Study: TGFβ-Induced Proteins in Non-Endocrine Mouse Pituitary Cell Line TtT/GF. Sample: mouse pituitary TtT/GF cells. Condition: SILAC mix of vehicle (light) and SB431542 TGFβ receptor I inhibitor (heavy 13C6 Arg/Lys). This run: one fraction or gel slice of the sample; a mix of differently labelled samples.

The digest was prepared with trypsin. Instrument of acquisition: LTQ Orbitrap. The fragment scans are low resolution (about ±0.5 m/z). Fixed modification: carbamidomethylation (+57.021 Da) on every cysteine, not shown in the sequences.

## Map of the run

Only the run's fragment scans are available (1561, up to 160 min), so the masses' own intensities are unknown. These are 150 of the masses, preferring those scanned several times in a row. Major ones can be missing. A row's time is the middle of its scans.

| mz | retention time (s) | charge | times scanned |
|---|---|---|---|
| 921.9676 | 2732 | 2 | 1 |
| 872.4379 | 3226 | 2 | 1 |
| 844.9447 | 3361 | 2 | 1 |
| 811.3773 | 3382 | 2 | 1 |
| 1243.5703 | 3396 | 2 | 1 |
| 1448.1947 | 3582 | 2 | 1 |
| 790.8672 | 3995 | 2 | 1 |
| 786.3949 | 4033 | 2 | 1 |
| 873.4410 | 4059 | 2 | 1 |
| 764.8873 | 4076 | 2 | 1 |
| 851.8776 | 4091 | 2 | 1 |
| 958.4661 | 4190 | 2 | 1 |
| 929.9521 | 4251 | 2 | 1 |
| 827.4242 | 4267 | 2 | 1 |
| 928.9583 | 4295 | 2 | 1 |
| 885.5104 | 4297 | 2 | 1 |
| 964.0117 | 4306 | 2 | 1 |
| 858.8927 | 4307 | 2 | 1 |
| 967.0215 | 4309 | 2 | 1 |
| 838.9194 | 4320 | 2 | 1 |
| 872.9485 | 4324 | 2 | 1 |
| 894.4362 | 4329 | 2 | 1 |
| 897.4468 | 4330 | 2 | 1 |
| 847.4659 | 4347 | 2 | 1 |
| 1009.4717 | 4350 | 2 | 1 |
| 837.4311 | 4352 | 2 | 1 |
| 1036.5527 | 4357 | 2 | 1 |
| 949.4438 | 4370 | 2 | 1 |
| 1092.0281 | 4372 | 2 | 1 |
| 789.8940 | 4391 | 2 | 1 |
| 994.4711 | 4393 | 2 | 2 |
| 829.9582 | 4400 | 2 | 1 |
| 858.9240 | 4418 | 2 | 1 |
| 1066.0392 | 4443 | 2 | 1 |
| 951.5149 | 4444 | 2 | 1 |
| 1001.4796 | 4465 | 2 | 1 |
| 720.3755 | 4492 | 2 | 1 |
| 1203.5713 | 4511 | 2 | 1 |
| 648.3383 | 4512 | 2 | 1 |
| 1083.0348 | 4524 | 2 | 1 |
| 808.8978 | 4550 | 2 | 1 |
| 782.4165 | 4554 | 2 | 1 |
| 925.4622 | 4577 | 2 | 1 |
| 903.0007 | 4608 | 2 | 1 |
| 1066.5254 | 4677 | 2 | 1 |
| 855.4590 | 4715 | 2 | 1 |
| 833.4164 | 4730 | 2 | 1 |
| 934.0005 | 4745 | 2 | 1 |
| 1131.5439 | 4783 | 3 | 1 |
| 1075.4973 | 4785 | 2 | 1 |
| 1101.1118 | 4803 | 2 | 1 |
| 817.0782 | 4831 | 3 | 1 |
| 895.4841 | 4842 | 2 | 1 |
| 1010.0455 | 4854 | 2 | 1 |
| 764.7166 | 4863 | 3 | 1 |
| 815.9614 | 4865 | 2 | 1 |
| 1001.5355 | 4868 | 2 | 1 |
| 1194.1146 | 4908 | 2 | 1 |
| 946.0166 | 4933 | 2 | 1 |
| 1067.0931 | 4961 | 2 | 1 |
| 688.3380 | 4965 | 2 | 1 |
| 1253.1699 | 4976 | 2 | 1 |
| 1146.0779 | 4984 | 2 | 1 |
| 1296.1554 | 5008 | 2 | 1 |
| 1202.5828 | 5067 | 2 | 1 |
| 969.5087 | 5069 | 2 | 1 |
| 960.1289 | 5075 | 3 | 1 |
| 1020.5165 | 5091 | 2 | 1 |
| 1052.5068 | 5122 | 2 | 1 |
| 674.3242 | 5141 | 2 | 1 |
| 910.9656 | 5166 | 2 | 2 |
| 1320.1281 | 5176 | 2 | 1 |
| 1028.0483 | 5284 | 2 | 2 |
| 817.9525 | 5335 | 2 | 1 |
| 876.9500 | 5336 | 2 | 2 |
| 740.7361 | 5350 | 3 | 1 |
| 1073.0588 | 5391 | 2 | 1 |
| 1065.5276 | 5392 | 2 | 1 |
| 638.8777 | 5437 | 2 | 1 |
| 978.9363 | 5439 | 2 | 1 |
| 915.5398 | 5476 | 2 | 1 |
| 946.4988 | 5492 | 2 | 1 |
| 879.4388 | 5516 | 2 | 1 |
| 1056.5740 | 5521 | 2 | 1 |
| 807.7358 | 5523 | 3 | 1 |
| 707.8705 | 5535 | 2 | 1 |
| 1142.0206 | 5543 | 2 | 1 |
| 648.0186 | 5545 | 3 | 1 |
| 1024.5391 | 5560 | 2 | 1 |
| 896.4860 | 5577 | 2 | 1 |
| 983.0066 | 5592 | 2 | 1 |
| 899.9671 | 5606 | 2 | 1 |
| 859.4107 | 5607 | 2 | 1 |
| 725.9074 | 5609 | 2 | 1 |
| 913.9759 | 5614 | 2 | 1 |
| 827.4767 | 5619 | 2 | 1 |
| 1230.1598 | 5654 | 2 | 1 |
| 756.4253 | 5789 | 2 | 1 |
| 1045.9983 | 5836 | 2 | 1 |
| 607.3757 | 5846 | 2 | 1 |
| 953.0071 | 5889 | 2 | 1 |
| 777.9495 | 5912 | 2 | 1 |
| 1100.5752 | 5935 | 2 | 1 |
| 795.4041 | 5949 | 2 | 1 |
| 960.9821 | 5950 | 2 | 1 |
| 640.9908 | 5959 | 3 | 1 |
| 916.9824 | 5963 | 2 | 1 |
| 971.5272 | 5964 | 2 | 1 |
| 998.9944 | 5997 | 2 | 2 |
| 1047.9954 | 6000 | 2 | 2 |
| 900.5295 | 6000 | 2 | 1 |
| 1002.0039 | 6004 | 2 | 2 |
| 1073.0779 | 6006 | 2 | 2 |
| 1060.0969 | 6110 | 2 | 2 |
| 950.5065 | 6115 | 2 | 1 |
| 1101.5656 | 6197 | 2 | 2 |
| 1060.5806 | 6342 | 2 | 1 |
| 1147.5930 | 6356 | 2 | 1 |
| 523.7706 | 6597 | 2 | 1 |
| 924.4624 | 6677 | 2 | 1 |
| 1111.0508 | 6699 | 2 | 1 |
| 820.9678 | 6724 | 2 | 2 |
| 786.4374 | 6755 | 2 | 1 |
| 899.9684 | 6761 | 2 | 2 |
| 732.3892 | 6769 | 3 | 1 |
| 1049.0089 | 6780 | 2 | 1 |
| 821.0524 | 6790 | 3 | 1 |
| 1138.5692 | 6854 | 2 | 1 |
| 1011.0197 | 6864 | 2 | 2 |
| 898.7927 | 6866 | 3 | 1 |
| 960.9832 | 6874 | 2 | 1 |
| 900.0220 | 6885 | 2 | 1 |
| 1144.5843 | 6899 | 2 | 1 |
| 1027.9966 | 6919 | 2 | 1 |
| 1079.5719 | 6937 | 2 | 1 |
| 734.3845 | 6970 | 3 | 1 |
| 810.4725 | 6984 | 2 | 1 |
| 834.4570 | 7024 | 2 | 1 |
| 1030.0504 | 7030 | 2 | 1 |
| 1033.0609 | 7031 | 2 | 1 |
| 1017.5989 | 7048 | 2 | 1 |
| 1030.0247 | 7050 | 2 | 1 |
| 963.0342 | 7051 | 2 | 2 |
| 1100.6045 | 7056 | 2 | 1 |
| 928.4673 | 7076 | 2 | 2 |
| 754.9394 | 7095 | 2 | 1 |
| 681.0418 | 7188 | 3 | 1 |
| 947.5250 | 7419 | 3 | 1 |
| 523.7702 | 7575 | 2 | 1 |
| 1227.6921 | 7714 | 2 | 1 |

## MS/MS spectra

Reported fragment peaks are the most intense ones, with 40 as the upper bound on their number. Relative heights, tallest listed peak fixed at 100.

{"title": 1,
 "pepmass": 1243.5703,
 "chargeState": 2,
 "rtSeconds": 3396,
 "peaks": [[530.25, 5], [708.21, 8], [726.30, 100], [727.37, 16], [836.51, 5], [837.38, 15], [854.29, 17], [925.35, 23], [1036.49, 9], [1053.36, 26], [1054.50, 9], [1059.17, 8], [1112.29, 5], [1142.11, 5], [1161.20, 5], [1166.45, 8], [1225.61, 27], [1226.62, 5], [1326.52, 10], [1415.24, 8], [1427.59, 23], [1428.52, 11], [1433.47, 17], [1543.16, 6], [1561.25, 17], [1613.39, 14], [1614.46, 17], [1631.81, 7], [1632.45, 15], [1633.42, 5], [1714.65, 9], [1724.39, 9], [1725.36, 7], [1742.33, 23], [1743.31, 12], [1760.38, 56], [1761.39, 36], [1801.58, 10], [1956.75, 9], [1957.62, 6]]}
Best match: VYCDFSTGETCIQAQPVNTPAK [very high, 99%]
Source protein: Collagen alpha-2(I) chain (Col1a2, Q01149)
Assigned peaks: 530.25: y5 | 708.21: y7-H2O | 726.30: y7 | 727.37: y7 isotope | 854.29: y8 | 925.35: y9 | 1053.36: y10 | 1054.50: y10 isotope | 1059.17: b9 | 1112.29: y20^2 | 1166.45: y11 | 1326.52: y12 | 1415.24: b12-H2O | 1427.59: y13 | 1428.52: y13 isotope | 1433.47: b12 | 1614.46: b14-H2O | 1632.45: b14 | 1633.42: b14 isotope | 1714.65: y16 | 1760.38: b15 | 1761.39: b15 isotope | 1801.58: y17 | 1956.75: b17 | 1957.62: b17 isotope

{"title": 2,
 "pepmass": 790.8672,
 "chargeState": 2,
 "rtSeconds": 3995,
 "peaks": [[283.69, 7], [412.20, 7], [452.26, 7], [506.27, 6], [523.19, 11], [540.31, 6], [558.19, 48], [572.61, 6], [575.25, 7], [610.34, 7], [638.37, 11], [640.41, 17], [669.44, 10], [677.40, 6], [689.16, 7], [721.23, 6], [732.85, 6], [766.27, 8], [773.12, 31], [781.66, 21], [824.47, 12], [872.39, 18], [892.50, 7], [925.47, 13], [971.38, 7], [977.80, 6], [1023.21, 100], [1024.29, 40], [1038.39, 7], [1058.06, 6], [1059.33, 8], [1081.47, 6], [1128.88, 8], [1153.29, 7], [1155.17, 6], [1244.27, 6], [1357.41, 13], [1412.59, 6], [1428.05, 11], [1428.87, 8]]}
Best match: ANDQEPCGWWLAK[Label:13C(6)] [very high, 99%]
Source protein: RNA-binding protein FXR1 (Fxr1, Q61584)
Assigned peaks: 412.20: b4-NH3 | 506.27: y4-NH3 | 523.19: y4 | 558.19: b5 | 689.16: y11-H2O^2 | 766.27: y6 | 781.66: parent-H2O^2 | 872.39: b8 | 1023.21: y8 | 1024.29: y8 isotope | 1058.06: b9 | 1244.27: b10 | 1357.41: b11

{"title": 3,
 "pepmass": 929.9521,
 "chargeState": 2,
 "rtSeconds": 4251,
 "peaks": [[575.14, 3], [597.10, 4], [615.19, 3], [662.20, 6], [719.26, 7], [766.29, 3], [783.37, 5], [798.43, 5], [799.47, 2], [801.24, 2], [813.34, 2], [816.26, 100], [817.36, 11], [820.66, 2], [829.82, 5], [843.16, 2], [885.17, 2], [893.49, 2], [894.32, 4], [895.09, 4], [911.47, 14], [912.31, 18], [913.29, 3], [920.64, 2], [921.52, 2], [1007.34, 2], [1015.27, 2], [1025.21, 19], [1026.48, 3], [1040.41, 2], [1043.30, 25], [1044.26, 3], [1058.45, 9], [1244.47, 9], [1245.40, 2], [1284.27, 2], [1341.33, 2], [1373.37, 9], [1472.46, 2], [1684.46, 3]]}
Best match: SLGEVEWELPGSGSQQR [very high, 99%]
Source protein: Nestin (Nes, Q6P5H2)
Assigned peaks: 575.14: y5 | 597.10: b6-H2O | 615.19: b6 | 662.20: y6 | 719.26: y7 | 783.37: b7-H2O | 801.24: b7 | 816.26: y8 | 817.36: y8 isotope | 829.82: y15^2 | 911.47: y9-H2O | 912.31: b8-H2O or y9-NH3 | 1040.41: y10-H2O | 1043.30: b9 | 1044.26: b9 isotope | 1058.45: y10 | 1244.47: y11 | 1245.40: y11 isotope | 1373.37: y12 | 1472.46: y13

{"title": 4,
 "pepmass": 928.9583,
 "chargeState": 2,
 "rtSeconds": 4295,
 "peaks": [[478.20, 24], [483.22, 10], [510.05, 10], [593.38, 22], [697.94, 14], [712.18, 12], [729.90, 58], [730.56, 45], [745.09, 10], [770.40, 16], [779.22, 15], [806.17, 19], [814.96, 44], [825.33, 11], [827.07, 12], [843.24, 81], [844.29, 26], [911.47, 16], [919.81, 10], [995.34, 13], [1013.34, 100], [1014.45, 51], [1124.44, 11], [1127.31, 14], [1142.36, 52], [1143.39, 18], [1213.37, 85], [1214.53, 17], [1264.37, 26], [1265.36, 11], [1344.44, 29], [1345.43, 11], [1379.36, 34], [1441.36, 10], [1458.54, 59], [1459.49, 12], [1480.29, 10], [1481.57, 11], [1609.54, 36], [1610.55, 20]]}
Best match: VEAVNMAEGIIHDTETK [very high, 99%]
Source protein: Stress-70 protein, mitochondrial (Hspa9, P38647)
Assigned peaks: 478.20: y4 | 697.94: b7-NH3 | 712.18: y6-H2O | 729.90: y13^2 or y6 | 770.40: y14-H2O^2 | 779.22: y14^2 | 814.96: y15^2 | 825.33: y7-H2O | 827.07: b8-NH3 | 843.24: y7 | 919.81: parent-H2O^2 | 995.34: y9-H2O | 1013.34: y9 | 1014.45: y9 isotope | 1124.44: y10-H2O | 1127.31: b11 | 1142.36: y10 | 1143.39: y10 isotope | 1213.37: y11 | 1214.53: y11 isotope | 1264.37: b12 | 1265.36: b12 isotope | 1344.44: y12 | 1345.43: y12 isotope | 1379.36: b13 | 1458.54: y13 | 1459.49: y13 isotope | 1480.29: b14 | 1609.54: b15 | 1610.55: b15 isotope

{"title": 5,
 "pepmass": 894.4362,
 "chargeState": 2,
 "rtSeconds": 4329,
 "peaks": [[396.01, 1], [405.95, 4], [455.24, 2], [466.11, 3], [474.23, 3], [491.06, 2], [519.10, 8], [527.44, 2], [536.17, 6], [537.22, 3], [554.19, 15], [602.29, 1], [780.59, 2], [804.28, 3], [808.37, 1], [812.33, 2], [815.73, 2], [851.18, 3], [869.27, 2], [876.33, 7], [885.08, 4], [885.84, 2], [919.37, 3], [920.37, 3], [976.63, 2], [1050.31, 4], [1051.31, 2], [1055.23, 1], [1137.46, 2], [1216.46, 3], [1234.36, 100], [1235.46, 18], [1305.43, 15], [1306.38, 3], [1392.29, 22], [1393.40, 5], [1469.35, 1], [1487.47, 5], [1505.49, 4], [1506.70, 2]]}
Best match: GPQISAPSMDFNLEGPK [very high, 99%]
Source protein: AHNAK nucleoprotein (Ahnak, E9Q616)
Assigned peaks: 396.01: b4 | 466.11: b5-NH3 | 536.17: b6-H2O | 554.19: b6 | 804.28: y7 | 851.18: b9-H2O | 869.27: b9 | 919.37: y8 | 1050.31: y9 | 1051.31: y9 isotope | 1137.46: y10 | 1216.46: y11-H2O | 1234.36: y11 | 1235.46: y11 isotope | 1305.43: y12 | 1306.38: y12 isotope | 1392.29: y13 | 1393.40: y13 isotope | 1487.47: b14 | 1505.49: y14

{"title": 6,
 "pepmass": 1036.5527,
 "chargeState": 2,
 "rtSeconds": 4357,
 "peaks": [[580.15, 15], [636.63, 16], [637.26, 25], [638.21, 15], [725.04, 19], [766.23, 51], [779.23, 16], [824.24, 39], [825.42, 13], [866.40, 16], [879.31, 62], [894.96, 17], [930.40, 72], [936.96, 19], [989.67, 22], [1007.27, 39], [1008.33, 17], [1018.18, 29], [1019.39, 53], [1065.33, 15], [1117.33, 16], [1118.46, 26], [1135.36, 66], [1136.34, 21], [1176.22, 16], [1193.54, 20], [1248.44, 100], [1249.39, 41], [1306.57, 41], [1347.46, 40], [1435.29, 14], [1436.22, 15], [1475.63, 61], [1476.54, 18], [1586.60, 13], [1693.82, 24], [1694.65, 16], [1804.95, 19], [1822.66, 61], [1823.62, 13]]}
Best match: LVAGQQQVLQQLEEEEPK[Label:13C(6)] [very high, 99%]
Source protein: 1-phosphatidylinositol 4,5-bisphosphate phosphodiesterase beta-3 (Plcb3, P51432)
Assigned peaks: 580.15: b6-NH3 | 637.26: y5 | 766.23: y6 | 824.24: b8 | 825.42: b8 isotope | 866.40: y14^2 | 879.31: y7 | 894.96: y15^2 | 930.40: y16^2 | 1007.27: y8 | 1008.33: y8 isotope | 1065.33: b10 | 1117.33: y9-H2O | 1135.36: y9 | 1136.34: y9 isotope | 1193.54: b11 | 1248.44: y10 | 1249.39: y10 isotope | 1306.57: b12 | 1347.46: y11 | 1475.63: y12 | 1476.54: y12 isotope | 1586.60: y13-NH3 | 1693.82: b15 | 1694.65: b15 isotope | 1822.66: b16 | 1823.62: b16 isotope

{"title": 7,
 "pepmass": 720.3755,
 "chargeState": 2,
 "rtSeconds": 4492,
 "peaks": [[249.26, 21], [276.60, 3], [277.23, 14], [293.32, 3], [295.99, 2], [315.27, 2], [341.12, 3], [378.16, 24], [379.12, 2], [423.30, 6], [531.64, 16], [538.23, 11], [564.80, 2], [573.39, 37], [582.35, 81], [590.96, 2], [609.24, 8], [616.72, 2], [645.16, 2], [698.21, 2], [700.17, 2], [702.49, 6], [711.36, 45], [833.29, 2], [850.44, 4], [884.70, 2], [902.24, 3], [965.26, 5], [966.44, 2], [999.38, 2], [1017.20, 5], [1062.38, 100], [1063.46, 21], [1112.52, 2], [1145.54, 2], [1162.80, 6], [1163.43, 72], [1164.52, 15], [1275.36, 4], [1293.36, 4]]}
Best match: YITPDQLADLYK [very high, 99%]
Source protein: Alpha-enolase (Eno1, P17182)
Assigned peaks: 249.26: a2 | 277.23: b2 | 378.16: b3 | 379.12: b3 isotope | 423.30: y3 | 531.64: y9^2 | 538.23: y4 | 573.39: y10-H2O^2 | 582.35: y10^2 | 609.24: y5 | 700.17: b6-H2O | 711.36: parent-H2O^2 | 833.29: y7-NH3 | 850.44: y7 | 902.24: b8 | 965.26: y8 | 966.44: y8 isotope | 999.38: b9-H2O | 1017.20: b9 | 1062.38: y9 | 1063.46: y9 isotope | 1112.52: b10-H2O | 1145.54: y10-H2O | 1163.43: y10 | 1164.52: y10 isotope | 1275.36: b11-H2O | 1293.36: b11

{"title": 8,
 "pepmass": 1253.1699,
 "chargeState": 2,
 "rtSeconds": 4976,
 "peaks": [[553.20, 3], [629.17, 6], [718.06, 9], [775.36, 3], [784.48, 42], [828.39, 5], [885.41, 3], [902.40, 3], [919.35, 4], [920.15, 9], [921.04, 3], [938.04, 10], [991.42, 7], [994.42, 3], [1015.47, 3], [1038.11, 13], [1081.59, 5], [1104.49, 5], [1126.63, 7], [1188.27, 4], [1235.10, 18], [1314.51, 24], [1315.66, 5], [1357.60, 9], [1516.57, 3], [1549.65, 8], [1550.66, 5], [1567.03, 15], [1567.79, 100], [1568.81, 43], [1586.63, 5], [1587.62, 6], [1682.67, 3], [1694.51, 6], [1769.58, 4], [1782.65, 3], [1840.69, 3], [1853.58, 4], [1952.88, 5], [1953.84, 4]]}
Best match: EATESFASDPILYR[Label:13C(6)]PVAVALDTK[Label:13C(6)] [very high, 99%]
Source protein: Pyruvate kinase PKM (Pkm, P52480)
Assigned peaks: 553.20: y5 | 718.06: b7-H2O | 775.36: y14-H2O^2 | 784.48: y14^2 | 885.41: y16^2 | 902.40: y9-NH3 | 919.35: y9 | 920.15: b9-H2O | 938.04: b9 | 994.42: y18^2 | 1038.11: y19^2 | 1081.59: y10 | 1126.63: b21^2 | 1357.60: y12 | 1549.65: y14-H2O | 1550.66: y14-H2O isotope | 1567.79: y14 | 1568.81: y14 isotope | 1586.63: b14 | 1587.62: b14 isotope | 1682.67: y15 | 1782.65: b16 | 1853.58: b17 | 1952.88: b18 | 1953.84: b18 isotope

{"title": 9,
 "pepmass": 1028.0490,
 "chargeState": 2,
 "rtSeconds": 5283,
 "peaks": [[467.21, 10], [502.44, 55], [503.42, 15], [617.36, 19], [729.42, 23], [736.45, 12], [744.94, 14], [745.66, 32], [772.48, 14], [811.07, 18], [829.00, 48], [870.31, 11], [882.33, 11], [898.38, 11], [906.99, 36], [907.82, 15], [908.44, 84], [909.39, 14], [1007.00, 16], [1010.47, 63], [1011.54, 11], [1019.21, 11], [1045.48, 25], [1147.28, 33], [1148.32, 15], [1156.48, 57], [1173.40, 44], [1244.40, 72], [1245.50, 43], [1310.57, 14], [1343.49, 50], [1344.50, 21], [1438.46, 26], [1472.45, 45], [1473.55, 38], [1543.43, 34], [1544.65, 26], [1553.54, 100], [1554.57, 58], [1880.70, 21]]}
Best match: LEGVLAEVAQHYQDTLIR [very high, 99%]
Source protein: Ras GTPase-activating-like protein IQGAP1 (Iqgap1, Q9JKF1)
Assigned peaks: 617.36: y5 | 744.94: y6 | 772.48: y13^2 | 811.07: b8 | 829.00: y14^2 | 882.33: b9 | 906.99: y16^2 | 908.44: y7 | 909.39: y7 isotope | 1010.47: b10 | 1011.54: b10 isotope | 1045.48: y8 | 1147.28: b11 | 1148.32: b11 isotope | 1173.40: y9 | 1244.40: y10 | 1245.50: y10 isotope | 1310.57: b12 | 1343.49: y11 | 1344.50: y11 isotope | 1438.46: b13 | 1472.45: y12 | 1473.55: y12 isotope | 1543.43: y13 | 1553.54: b14 | 1554.57: b14 isotope | 1880.70: b17

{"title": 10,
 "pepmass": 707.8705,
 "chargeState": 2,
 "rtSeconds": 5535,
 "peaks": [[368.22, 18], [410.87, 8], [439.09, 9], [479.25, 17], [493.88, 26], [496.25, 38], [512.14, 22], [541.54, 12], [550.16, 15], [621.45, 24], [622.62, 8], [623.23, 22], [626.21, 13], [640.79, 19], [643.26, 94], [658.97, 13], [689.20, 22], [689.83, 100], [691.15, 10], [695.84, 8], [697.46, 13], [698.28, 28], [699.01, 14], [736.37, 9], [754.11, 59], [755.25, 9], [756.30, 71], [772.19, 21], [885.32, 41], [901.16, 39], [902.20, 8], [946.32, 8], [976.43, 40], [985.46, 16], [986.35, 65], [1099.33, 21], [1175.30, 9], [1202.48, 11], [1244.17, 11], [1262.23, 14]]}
Best match: EWLTELFQQSK[Label:13C(6)] [very high, 99%]
Source protein: Eukaryotic translation initiation factor 4 gamma 2 (Eif4g2, Q62448)
Assigned peaks: 368.22: y3 | 410.87: b3-H2O | 493.88: y8^2 | 496.25: y4 | 512.14: b4-H2O | 550.16: y9^2 | 626.21: y5-NH3 | 643.26: y5 | 658.97: b5 | 699.01: parent-H2O^2 | 754.11: b6-H2O | 755.25: b6-H2O isotope | 756.30: y6 | 772.19: b6 | 885.32: y7 | 986.35: y8 | 1099.33: y9 | 1175.30: b9 | 1262.23: b10

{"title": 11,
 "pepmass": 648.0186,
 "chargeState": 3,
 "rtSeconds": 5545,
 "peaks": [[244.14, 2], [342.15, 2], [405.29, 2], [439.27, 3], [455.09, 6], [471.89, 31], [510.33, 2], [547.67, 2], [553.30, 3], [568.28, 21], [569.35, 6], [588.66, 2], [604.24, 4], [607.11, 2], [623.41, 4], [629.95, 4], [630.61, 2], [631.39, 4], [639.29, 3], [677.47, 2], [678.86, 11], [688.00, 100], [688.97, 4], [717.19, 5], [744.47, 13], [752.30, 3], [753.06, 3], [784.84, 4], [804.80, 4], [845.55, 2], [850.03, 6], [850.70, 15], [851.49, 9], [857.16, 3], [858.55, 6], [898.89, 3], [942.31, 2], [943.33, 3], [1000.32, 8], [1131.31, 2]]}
Best match: IIDLIPDGYPQISCLPK [very high, 99%]
Source protein: Sodium/potassium-transporting ATPase subunit beta-3 (Atp1b3, P97370)
Assigned peaks: 244.14: y2 | 342.15: b3 | 455.09: b4 | 471.89: y8^2 | 553.30: y9^2 | 568.28: b5 | 569.35: b5 isotope | 639.29: y11^2 | 678.86: y12-H2O^2 | 688.00: y12^2 | 717.19: y6 | 744.47: y13^2 | 752.30: a7 | 858.55: y15^2 | 942.31: y8 | 1000.32: b9

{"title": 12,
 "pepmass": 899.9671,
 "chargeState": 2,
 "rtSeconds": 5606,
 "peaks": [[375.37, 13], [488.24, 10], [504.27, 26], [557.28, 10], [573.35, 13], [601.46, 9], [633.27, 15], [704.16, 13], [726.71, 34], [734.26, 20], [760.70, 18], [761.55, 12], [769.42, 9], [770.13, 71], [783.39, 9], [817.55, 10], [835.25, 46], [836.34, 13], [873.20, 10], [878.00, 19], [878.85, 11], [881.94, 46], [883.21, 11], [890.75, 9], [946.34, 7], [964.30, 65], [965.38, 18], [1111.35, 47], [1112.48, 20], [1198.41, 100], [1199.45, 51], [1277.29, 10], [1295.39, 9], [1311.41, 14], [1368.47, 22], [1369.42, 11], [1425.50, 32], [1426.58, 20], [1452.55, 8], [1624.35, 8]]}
Best match: LFIGGLSFETTEESLR [very high, 99%]
Source protein: Heterogeneous nuclear ribonucleoproteins A2/B1 (Hnrnpa2b1, O88569)
Assigned peaks: 488.24: b5 | 504.27: y4 | 573.35: a6 | 633.27: y5 | 704.16: y13-H2O^2 | 734.26: y6 | 760.70: y14-H2O^2 | 770.13: y14^2 | 835.25: y7 | 836.34: y7 isotope | 890.75: parent-H2O^2 | 964.30: y8 | 965.38: y8 isotope | 1111.35: y9 | 1112.48: y9 isotope | 1198.41: y10 | 1199.45: y10 isotope | 1295.39: b12 | 1311.41: y11 | 1368.47: y12 | 1369.42: y12 isotope | 1425.50: y13 | 1426.58: y13 isotope

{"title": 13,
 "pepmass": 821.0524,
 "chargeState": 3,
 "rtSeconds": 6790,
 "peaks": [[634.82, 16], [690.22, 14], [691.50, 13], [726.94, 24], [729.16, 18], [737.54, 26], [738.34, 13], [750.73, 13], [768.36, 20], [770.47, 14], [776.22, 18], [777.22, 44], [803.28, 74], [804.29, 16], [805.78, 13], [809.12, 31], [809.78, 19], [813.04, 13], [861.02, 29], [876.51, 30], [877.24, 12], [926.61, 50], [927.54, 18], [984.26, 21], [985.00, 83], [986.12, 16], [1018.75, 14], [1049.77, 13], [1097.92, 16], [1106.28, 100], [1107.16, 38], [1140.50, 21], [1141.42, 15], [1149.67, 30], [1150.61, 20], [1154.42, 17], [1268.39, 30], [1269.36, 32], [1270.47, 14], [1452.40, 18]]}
Best match: YSNEDTLSVALPYFWEHFDK [very high, 99%]
Source protein: Elongation factor 1-gamma (Eef1g, Q9D8N0)
Assigned peaks: 634.82: y9^2 | 691.50: y10^2 | 726.94: y11^2 or b13^2 | 737.54: y18^3 | 776.22: y12^2 | 861.02: y6 | 876.51: y14^2 | 926.61: y15^2 | 984.26: y16^2 | 1106.28: y18^2 | 1140.50: y19-H2O^2 | 1268.39: y9 | 1452.40: y11

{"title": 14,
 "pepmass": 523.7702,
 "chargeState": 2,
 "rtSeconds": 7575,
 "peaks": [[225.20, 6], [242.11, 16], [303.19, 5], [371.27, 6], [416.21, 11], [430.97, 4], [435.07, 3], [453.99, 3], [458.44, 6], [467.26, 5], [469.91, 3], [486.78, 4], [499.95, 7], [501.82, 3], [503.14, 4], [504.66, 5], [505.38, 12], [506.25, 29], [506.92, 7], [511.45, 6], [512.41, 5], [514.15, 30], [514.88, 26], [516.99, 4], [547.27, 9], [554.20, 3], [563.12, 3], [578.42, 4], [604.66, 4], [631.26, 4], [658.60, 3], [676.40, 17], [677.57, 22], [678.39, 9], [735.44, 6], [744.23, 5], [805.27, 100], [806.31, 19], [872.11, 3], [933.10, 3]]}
Best match: LQEEMLQR [very high, 99%]
Source protein: Vimentin (Vim, P20152)
Assigned peaks: 225.20: b2-NH3 | 242.11: b2 | 303.19: y2 | 371.27: b3 | 416.21: y3 | 467.26: y7^2 | 514.88: parent-H2O^2 | 547.27: y4 | 631.26: b5 | 676.40: y5 | 744.23: b6 | 805.27: y6 | 806.31: y6 isotope

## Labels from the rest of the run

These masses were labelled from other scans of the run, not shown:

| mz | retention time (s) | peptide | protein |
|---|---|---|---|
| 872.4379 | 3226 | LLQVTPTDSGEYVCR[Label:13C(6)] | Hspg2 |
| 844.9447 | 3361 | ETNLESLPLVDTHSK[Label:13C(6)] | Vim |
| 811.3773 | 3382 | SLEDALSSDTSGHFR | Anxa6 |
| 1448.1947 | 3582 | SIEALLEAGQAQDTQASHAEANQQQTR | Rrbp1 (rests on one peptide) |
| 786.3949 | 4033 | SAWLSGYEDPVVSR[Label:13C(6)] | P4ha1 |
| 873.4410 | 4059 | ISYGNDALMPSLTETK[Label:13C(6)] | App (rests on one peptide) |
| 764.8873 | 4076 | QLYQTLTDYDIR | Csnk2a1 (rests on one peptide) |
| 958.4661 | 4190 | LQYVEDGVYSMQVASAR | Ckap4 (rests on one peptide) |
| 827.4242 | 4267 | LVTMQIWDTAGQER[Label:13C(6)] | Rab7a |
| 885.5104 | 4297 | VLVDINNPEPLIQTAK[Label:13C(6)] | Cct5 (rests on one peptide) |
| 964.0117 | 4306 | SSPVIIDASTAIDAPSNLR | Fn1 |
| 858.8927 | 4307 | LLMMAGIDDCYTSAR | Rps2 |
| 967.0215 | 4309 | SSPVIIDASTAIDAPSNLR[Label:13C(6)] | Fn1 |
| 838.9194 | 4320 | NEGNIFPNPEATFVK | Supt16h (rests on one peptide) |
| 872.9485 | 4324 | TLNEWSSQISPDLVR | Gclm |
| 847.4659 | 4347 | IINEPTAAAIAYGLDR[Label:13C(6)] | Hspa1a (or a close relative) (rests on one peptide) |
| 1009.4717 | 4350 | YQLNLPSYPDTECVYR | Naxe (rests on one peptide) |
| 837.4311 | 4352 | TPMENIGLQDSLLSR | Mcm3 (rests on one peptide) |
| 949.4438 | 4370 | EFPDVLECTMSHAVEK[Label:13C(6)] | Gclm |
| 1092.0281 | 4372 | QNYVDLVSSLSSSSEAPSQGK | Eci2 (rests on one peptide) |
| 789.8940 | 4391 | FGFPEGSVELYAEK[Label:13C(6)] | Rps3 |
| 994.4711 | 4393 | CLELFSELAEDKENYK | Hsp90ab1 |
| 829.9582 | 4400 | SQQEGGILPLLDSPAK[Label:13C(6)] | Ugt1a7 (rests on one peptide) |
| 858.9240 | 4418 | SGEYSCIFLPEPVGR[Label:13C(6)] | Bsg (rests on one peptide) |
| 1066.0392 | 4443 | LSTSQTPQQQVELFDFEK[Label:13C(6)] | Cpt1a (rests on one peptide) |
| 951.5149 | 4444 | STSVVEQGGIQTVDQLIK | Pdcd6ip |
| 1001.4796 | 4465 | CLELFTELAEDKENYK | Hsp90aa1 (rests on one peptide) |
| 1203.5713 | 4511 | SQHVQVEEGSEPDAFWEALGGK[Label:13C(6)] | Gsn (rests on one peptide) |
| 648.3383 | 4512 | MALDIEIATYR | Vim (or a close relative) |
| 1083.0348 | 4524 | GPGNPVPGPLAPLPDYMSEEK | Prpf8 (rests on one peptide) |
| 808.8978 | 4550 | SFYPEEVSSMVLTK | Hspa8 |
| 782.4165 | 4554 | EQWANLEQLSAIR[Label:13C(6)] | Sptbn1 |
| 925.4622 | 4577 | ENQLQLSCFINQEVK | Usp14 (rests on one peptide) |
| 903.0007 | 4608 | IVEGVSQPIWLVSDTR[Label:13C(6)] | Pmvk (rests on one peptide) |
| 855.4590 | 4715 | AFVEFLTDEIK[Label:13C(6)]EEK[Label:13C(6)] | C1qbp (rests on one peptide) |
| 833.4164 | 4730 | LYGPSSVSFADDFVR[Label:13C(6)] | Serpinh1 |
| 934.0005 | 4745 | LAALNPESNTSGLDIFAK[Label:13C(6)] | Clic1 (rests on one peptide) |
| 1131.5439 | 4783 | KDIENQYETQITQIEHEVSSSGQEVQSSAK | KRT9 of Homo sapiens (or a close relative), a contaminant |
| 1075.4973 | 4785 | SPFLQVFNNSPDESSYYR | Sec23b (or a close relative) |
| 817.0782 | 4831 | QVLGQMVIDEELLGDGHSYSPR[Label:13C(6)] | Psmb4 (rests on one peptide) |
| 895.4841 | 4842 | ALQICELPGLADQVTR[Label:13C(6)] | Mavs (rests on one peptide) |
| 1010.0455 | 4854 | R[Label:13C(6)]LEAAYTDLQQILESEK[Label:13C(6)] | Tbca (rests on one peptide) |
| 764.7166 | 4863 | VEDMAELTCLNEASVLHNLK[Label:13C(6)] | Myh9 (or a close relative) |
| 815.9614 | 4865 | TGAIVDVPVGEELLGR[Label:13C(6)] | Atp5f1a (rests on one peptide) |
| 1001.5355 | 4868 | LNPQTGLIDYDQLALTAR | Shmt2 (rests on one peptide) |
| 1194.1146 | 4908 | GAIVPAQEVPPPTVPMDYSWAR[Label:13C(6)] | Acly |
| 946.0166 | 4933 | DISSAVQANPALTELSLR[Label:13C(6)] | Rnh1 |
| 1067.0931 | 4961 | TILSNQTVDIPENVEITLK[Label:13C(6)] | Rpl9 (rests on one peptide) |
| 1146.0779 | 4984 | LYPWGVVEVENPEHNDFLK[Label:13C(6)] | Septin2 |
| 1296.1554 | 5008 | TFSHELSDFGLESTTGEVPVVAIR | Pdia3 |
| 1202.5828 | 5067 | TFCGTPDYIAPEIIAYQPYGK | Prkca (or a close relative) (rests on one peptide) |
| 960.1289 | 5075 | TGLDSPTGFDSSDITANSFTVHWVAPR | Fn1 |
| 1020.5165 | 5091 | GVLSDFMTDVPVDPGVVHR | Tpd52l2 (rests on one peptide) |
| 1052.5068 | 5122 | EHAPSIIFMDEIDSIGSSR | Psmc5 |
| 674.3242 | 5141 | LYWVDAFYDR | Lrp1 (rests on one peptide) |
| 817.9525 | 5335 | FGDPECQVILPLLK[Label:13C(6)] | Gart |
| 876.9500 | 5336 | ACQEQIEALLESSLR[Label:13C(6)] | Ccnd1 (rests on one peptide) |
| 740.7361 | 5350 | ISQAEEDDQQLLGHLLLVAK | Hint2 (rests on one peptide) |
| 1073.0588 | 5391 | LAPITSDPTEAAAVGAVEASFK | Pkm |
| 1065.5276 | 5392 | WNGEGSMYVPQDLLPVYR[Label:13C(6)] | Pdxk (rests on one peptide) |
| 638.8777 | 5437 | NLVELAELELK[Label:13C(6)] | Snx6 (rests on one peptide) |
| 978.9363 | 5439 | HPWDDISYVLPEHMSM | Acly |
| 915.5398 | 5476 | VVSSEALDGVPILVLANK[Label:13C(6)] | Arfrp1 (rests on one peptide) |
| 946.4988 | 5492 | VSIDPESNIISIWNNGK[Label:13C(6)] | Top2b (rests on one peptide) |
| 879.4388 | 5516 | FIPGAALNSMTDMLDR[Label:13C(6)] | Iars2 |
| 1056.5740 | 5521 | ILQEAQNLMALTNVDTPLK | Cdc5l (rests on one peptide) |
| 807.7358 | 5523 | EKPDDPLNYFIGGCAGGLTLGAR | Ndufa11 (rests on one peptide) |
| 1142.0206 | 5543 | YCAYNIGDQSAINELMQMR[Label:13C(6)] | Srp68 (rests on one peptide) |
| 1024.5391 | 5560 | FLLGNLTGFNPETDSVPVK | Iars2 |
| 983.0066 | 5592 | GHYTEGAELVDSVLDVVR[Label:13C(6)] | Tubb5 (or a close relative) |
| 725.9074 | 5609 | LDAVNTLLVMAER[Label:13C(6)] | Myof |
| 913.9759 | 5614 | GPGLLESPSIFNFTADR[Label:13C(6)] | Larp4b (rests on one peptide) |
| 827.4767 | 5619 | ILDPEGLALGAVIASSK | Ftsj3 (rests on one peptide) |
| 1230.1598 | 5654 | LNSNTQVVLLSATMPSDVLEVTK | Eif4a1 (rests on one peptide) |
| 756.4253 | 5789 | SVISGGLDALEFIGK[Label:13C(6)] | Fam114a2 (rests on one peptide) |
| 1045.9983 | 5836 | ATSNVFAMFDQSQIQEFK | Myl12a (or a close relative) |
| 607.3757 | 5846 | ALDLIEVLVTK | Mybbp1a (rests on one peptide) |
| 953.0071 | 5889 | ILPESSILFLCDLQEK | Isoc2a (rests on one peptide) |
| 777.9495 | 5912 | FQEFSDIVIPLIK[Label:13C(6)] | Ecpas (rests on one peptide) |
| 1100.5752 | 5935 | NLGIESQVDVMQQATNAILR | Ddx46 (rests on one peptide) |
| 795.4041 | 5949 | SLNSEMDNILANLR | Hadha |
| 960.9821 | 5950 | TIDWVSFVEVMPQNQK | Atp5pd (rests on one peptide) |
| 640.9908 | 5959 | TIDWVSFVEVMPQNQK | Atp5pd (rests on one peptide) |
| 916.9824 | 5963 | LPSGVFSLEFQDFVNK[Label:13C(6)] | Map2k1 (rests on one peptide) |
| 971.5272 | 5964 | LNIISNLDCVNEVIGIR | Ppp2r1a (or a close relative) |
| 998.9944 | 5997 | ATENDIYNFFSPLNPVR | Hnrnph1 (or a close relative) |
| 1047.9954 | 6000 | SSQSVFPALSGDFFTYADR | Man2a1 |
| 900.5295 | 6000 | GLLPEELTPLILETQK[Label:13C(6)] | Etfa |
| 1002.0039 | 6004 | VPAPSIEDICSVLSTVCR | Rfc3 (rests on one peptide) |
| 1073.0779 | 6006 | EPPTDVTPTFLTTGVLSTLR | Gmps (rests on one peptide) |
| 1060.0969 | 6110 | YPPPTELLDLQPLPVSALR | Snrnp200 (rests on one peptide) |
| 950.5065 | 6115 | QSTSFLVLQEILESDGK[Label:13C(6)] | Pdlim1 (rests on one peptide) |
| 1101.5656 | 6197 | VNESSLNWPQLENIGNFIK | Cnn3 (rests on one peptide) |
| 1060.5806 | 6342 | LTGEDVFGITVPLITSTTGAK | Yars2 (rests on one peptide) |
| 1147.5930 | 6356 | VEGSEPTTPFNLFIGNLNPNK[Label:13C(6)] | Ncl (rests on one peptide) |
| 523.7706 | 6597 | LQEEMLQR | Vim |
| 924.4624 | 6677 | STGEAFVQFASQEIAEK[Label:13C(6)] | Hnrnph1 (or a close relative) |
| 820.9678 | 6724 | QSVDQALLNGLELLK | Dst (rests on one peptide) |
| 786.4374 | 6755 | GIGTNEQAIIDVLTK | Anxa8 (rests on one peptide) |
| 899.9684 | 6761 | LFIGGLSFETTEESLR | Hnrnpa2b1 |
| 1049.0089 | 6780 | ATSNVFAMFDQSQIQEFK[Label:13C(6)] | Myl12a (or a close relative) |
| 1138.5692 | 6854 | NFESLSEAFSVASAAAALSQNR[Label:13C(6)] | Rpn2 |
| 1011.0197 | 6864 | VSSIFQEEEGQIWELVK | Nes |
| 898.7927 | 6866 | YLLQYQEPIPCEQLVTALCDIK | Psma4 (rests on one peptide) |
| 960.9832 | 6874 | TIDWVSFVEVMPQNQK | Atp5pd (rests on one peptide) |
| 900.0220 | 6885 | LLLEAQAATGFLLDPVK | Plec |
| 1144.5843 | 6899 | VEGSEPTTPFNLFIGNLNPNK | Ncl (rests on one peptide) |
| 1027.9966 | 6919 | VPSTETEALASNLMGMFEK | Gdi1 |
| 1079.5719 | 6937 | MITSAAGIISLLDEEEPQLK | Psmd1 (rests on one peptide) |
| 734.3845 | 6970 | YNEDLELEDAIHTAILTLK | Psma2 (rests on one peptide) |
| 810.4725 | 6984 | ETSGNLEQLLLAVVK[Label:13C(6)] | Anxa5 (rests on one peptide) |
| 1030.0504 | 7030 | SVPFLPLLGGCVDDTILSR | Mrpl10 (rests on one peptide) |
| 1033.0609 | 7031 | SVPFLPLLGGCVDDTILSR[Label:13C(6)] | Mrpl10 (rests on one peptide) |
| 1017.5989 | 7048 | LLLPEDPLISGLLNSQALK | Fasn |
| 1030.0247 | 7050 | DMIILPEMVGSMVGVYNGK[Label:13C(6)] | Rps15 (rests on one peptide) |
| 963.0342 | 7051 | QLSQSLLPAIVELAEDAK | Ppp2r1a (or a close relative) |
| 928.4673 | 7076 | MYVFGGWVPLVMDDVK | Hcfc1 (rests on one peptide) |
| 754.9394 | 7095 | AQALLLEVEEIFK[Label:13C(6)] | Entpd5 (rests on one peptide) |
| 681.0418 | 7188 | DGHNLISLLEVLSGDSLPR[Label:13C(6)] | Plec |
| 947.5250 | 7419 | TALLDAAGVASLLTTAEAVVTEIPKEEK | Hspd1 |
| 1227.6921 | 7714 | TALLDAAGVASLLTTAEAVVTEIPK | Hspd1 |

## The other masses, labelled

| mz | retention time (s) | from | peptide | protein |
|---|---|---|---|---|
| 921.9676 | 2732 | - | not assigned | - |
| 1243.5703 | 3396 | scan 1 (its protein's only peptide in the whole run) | VYCDFSTGETCIQAQPVNTPAK | Col1a2 (rests on one peptide) |
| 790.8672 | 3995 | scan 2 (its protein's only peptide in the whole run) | ANDQEPCGWWLAK[Label:13C(6)] | Fxr1 (rests on one peptide) |
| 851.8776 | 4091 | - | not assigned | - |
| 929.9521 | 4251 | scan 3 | SLGEVEWELPGSGSQQR | Nes |
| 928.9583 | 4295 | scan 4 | VEAVNMAEGIIHDTETK | Hspa9 |
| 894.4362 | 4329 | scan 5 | GPQISAPSMDFNLEGPK | Ahnak |
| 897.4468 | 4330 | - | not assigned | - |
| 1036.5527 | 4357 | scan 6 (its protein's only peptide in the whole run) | LVAGQQQVLQQLEEEEPK[Label:13C(6)] | Plcb3 (rests on one peptide) |
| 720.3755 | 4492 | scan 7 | YITPDQLADLYK | Eno1 |
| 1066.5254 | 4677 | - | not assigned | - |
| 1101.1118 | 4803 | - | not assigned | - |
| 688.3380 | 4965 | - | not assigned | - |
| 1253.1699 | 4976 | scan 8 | EATESFASDPILYR[Label:13C(6)]PVAVALDTK[Label:13C(6)] | Pkm |
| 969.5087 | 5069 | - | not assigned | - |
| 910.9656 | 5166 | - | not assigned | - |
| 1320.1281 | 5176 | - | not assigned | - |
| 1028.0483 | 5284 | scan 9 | LEGVLAEVAQHYQDTLIR | Iqgap1 |
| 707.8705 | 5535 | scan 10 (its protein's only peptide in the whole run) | EWLTELFQQSK[Label:13C(6)] | Eif4g2 (rests on one peptide) |
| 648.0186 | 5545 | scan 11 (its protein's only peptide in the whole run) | IIDLIPDGYPQISCLPK | Atp1b3 (rests on one peptide) |
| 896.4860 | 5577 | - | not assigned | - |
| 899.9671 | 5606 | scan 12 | LFIGGLSFETTEESLR | Hnrnpa2b1 |
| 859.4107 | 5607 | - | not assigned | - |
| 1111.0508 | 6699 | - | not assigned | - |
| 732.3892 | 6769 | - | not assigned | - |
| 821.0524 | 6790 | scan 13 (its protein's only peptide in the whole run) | YSNEDTLSVALPYFWEHFDK | Eef1g (rests on one peptide) |
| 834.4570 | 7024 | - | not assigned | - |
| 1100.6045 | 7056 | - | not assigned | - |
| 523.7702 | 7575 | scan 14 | LQEEMLQR | Vim |

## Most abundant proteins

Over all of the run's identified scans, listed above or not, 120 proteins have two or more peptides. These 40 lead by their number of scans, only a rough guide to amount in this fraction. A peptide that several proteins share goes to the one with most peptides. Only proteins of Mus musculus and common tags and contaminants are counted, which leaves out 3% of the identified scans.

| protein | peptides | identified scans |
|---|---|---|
| Vimentin (Vim, P20152) | 8 | 95 |
| Actin, cytoplasmic 2 (Actg1, P63260) (or a close relative) | 3 | 59 |
| Myosin-9 (Myh9, Q8VDD5) | 7 | 26 |
| Plectin (Plec, Q9QXS1) | 10 | 22 |
| Annexin A2 (Anxa2, P07356) | 2 | 18 |
| Pyruvate kinase PKM (Pkm, P52480) | 6 | 16 |
| Heterogeneous nuclear ribonucleoprotein H (Hnrnph1, O35737) (or a close relative) | 2 | 12 |
| Filamin-A (Flna, Q8BTM8) | 6 | 11 |
| Transitional endoplasmic reticulum ATPase (Vcp, Q01853) | 6 | 11 |
| AHNAK nucleoprotein (Ahnak, E9Q616) | 6 | 10 |
| 60 kDa heat shock protein, mitochondrial (Hspd1, P63038) | 5 | 10 |
| Heterogeneous nuclear ribonucleoproteins A2/B1 (Hnrnpa2b1, O88569) | 2 | 10 |
| Fibronectin (Fn1, P11276) | 5 | 8 |
| Fructose-bisphosphate aldolase A (Aldoa, P05064) | 4 | 8 |
| Heat shock cognate 71 kDa protein (Hspa8, P63017) | 4 | 8 |
| Alpha-enolase (Eno1, P17182) | 3 | 8 |
| Serpin H1 (Serpinh1, P19324) | 2 | 8 |
| Tubulin beta-5 chain (Tubb5, P99024) (or a close relative) | 2 | 8 |
| Stress-70 protein, mitochondrial (Hspa9, P38647) | 6 | 7 |
| Ras GTPase-activating-like protein IQGAP1 (Iqgap1, Q9JKF1) | 3 | 7 |
| Dolichyl-diphosphooligosaccharide--protein glycosyltransferase subunit 2 (Rpn2, Q9DBG6) | 3 | 7 |
| Spectrin beta chain, non-erythrocytic 1 (Sptbn1, Q62261) | 5 | 6 |
| Alpha-actinin-4 (Actn4, P57780) | 5 | 6 |
| Talin-1 (Tln1, P26039) | 4 | 6 |
| Phosphoglycerate kinase 1 (Pgk1, P09411) | 3 | 6 |
| Annexin A1 (Anxa1, P10107) | 3 | 6 |
| Annexin A6 (Anxa6, P14824) | 3 | 6 |
| Serine/threonine-protein phosphatase 2A 65 kDa regulatory subunit A alpha isoform (Ppp2r1a, Q76MZ3) (or a close relative) | 2 | 6 |
| Myosin, light chain 12A, regulatory, non-sarcomeric (Myl12a, Q6ZWQ9) | 2 | 6 |
| ATP-citrate synthase (Acly, Q91V92) | 4 | 5 |
| Myoferlin (Myof, Q69ZN7) | 3 | 5 |
| Prolyl 4-hydroxylase subunit alpha-1 (P4ha1, Q60715) | 3 | 5 |
| Electron transfer flavoprotein subunit alpha, mitochondrial (Etfa, Q99LC5) | 3 | 5 |
| Alpha-actinin-1 (Actn1, Q7TPR4) | 3 | 5 |
| Nestin (Nes, Q6P5H2) | 3 | 5 |
| Staphylococcal nuclease domain-containing protein 1 (Snd1, Q78PY7) | 3 | 5 |
| Ubiquitin-like modifier-activating enzyme 1 (Uba1, Q02053) | 3 | 5 |
| Cullin-associated NEDD8-dissociated protein 1 (Cand1, Q6ZQ38) | 3 | 5 |
| Protein transport protein Sec31A (Sec31a, Q3UPL0) | 2 | 5 |
| Transketolase (Tkt, P40142) | 2 | 5 |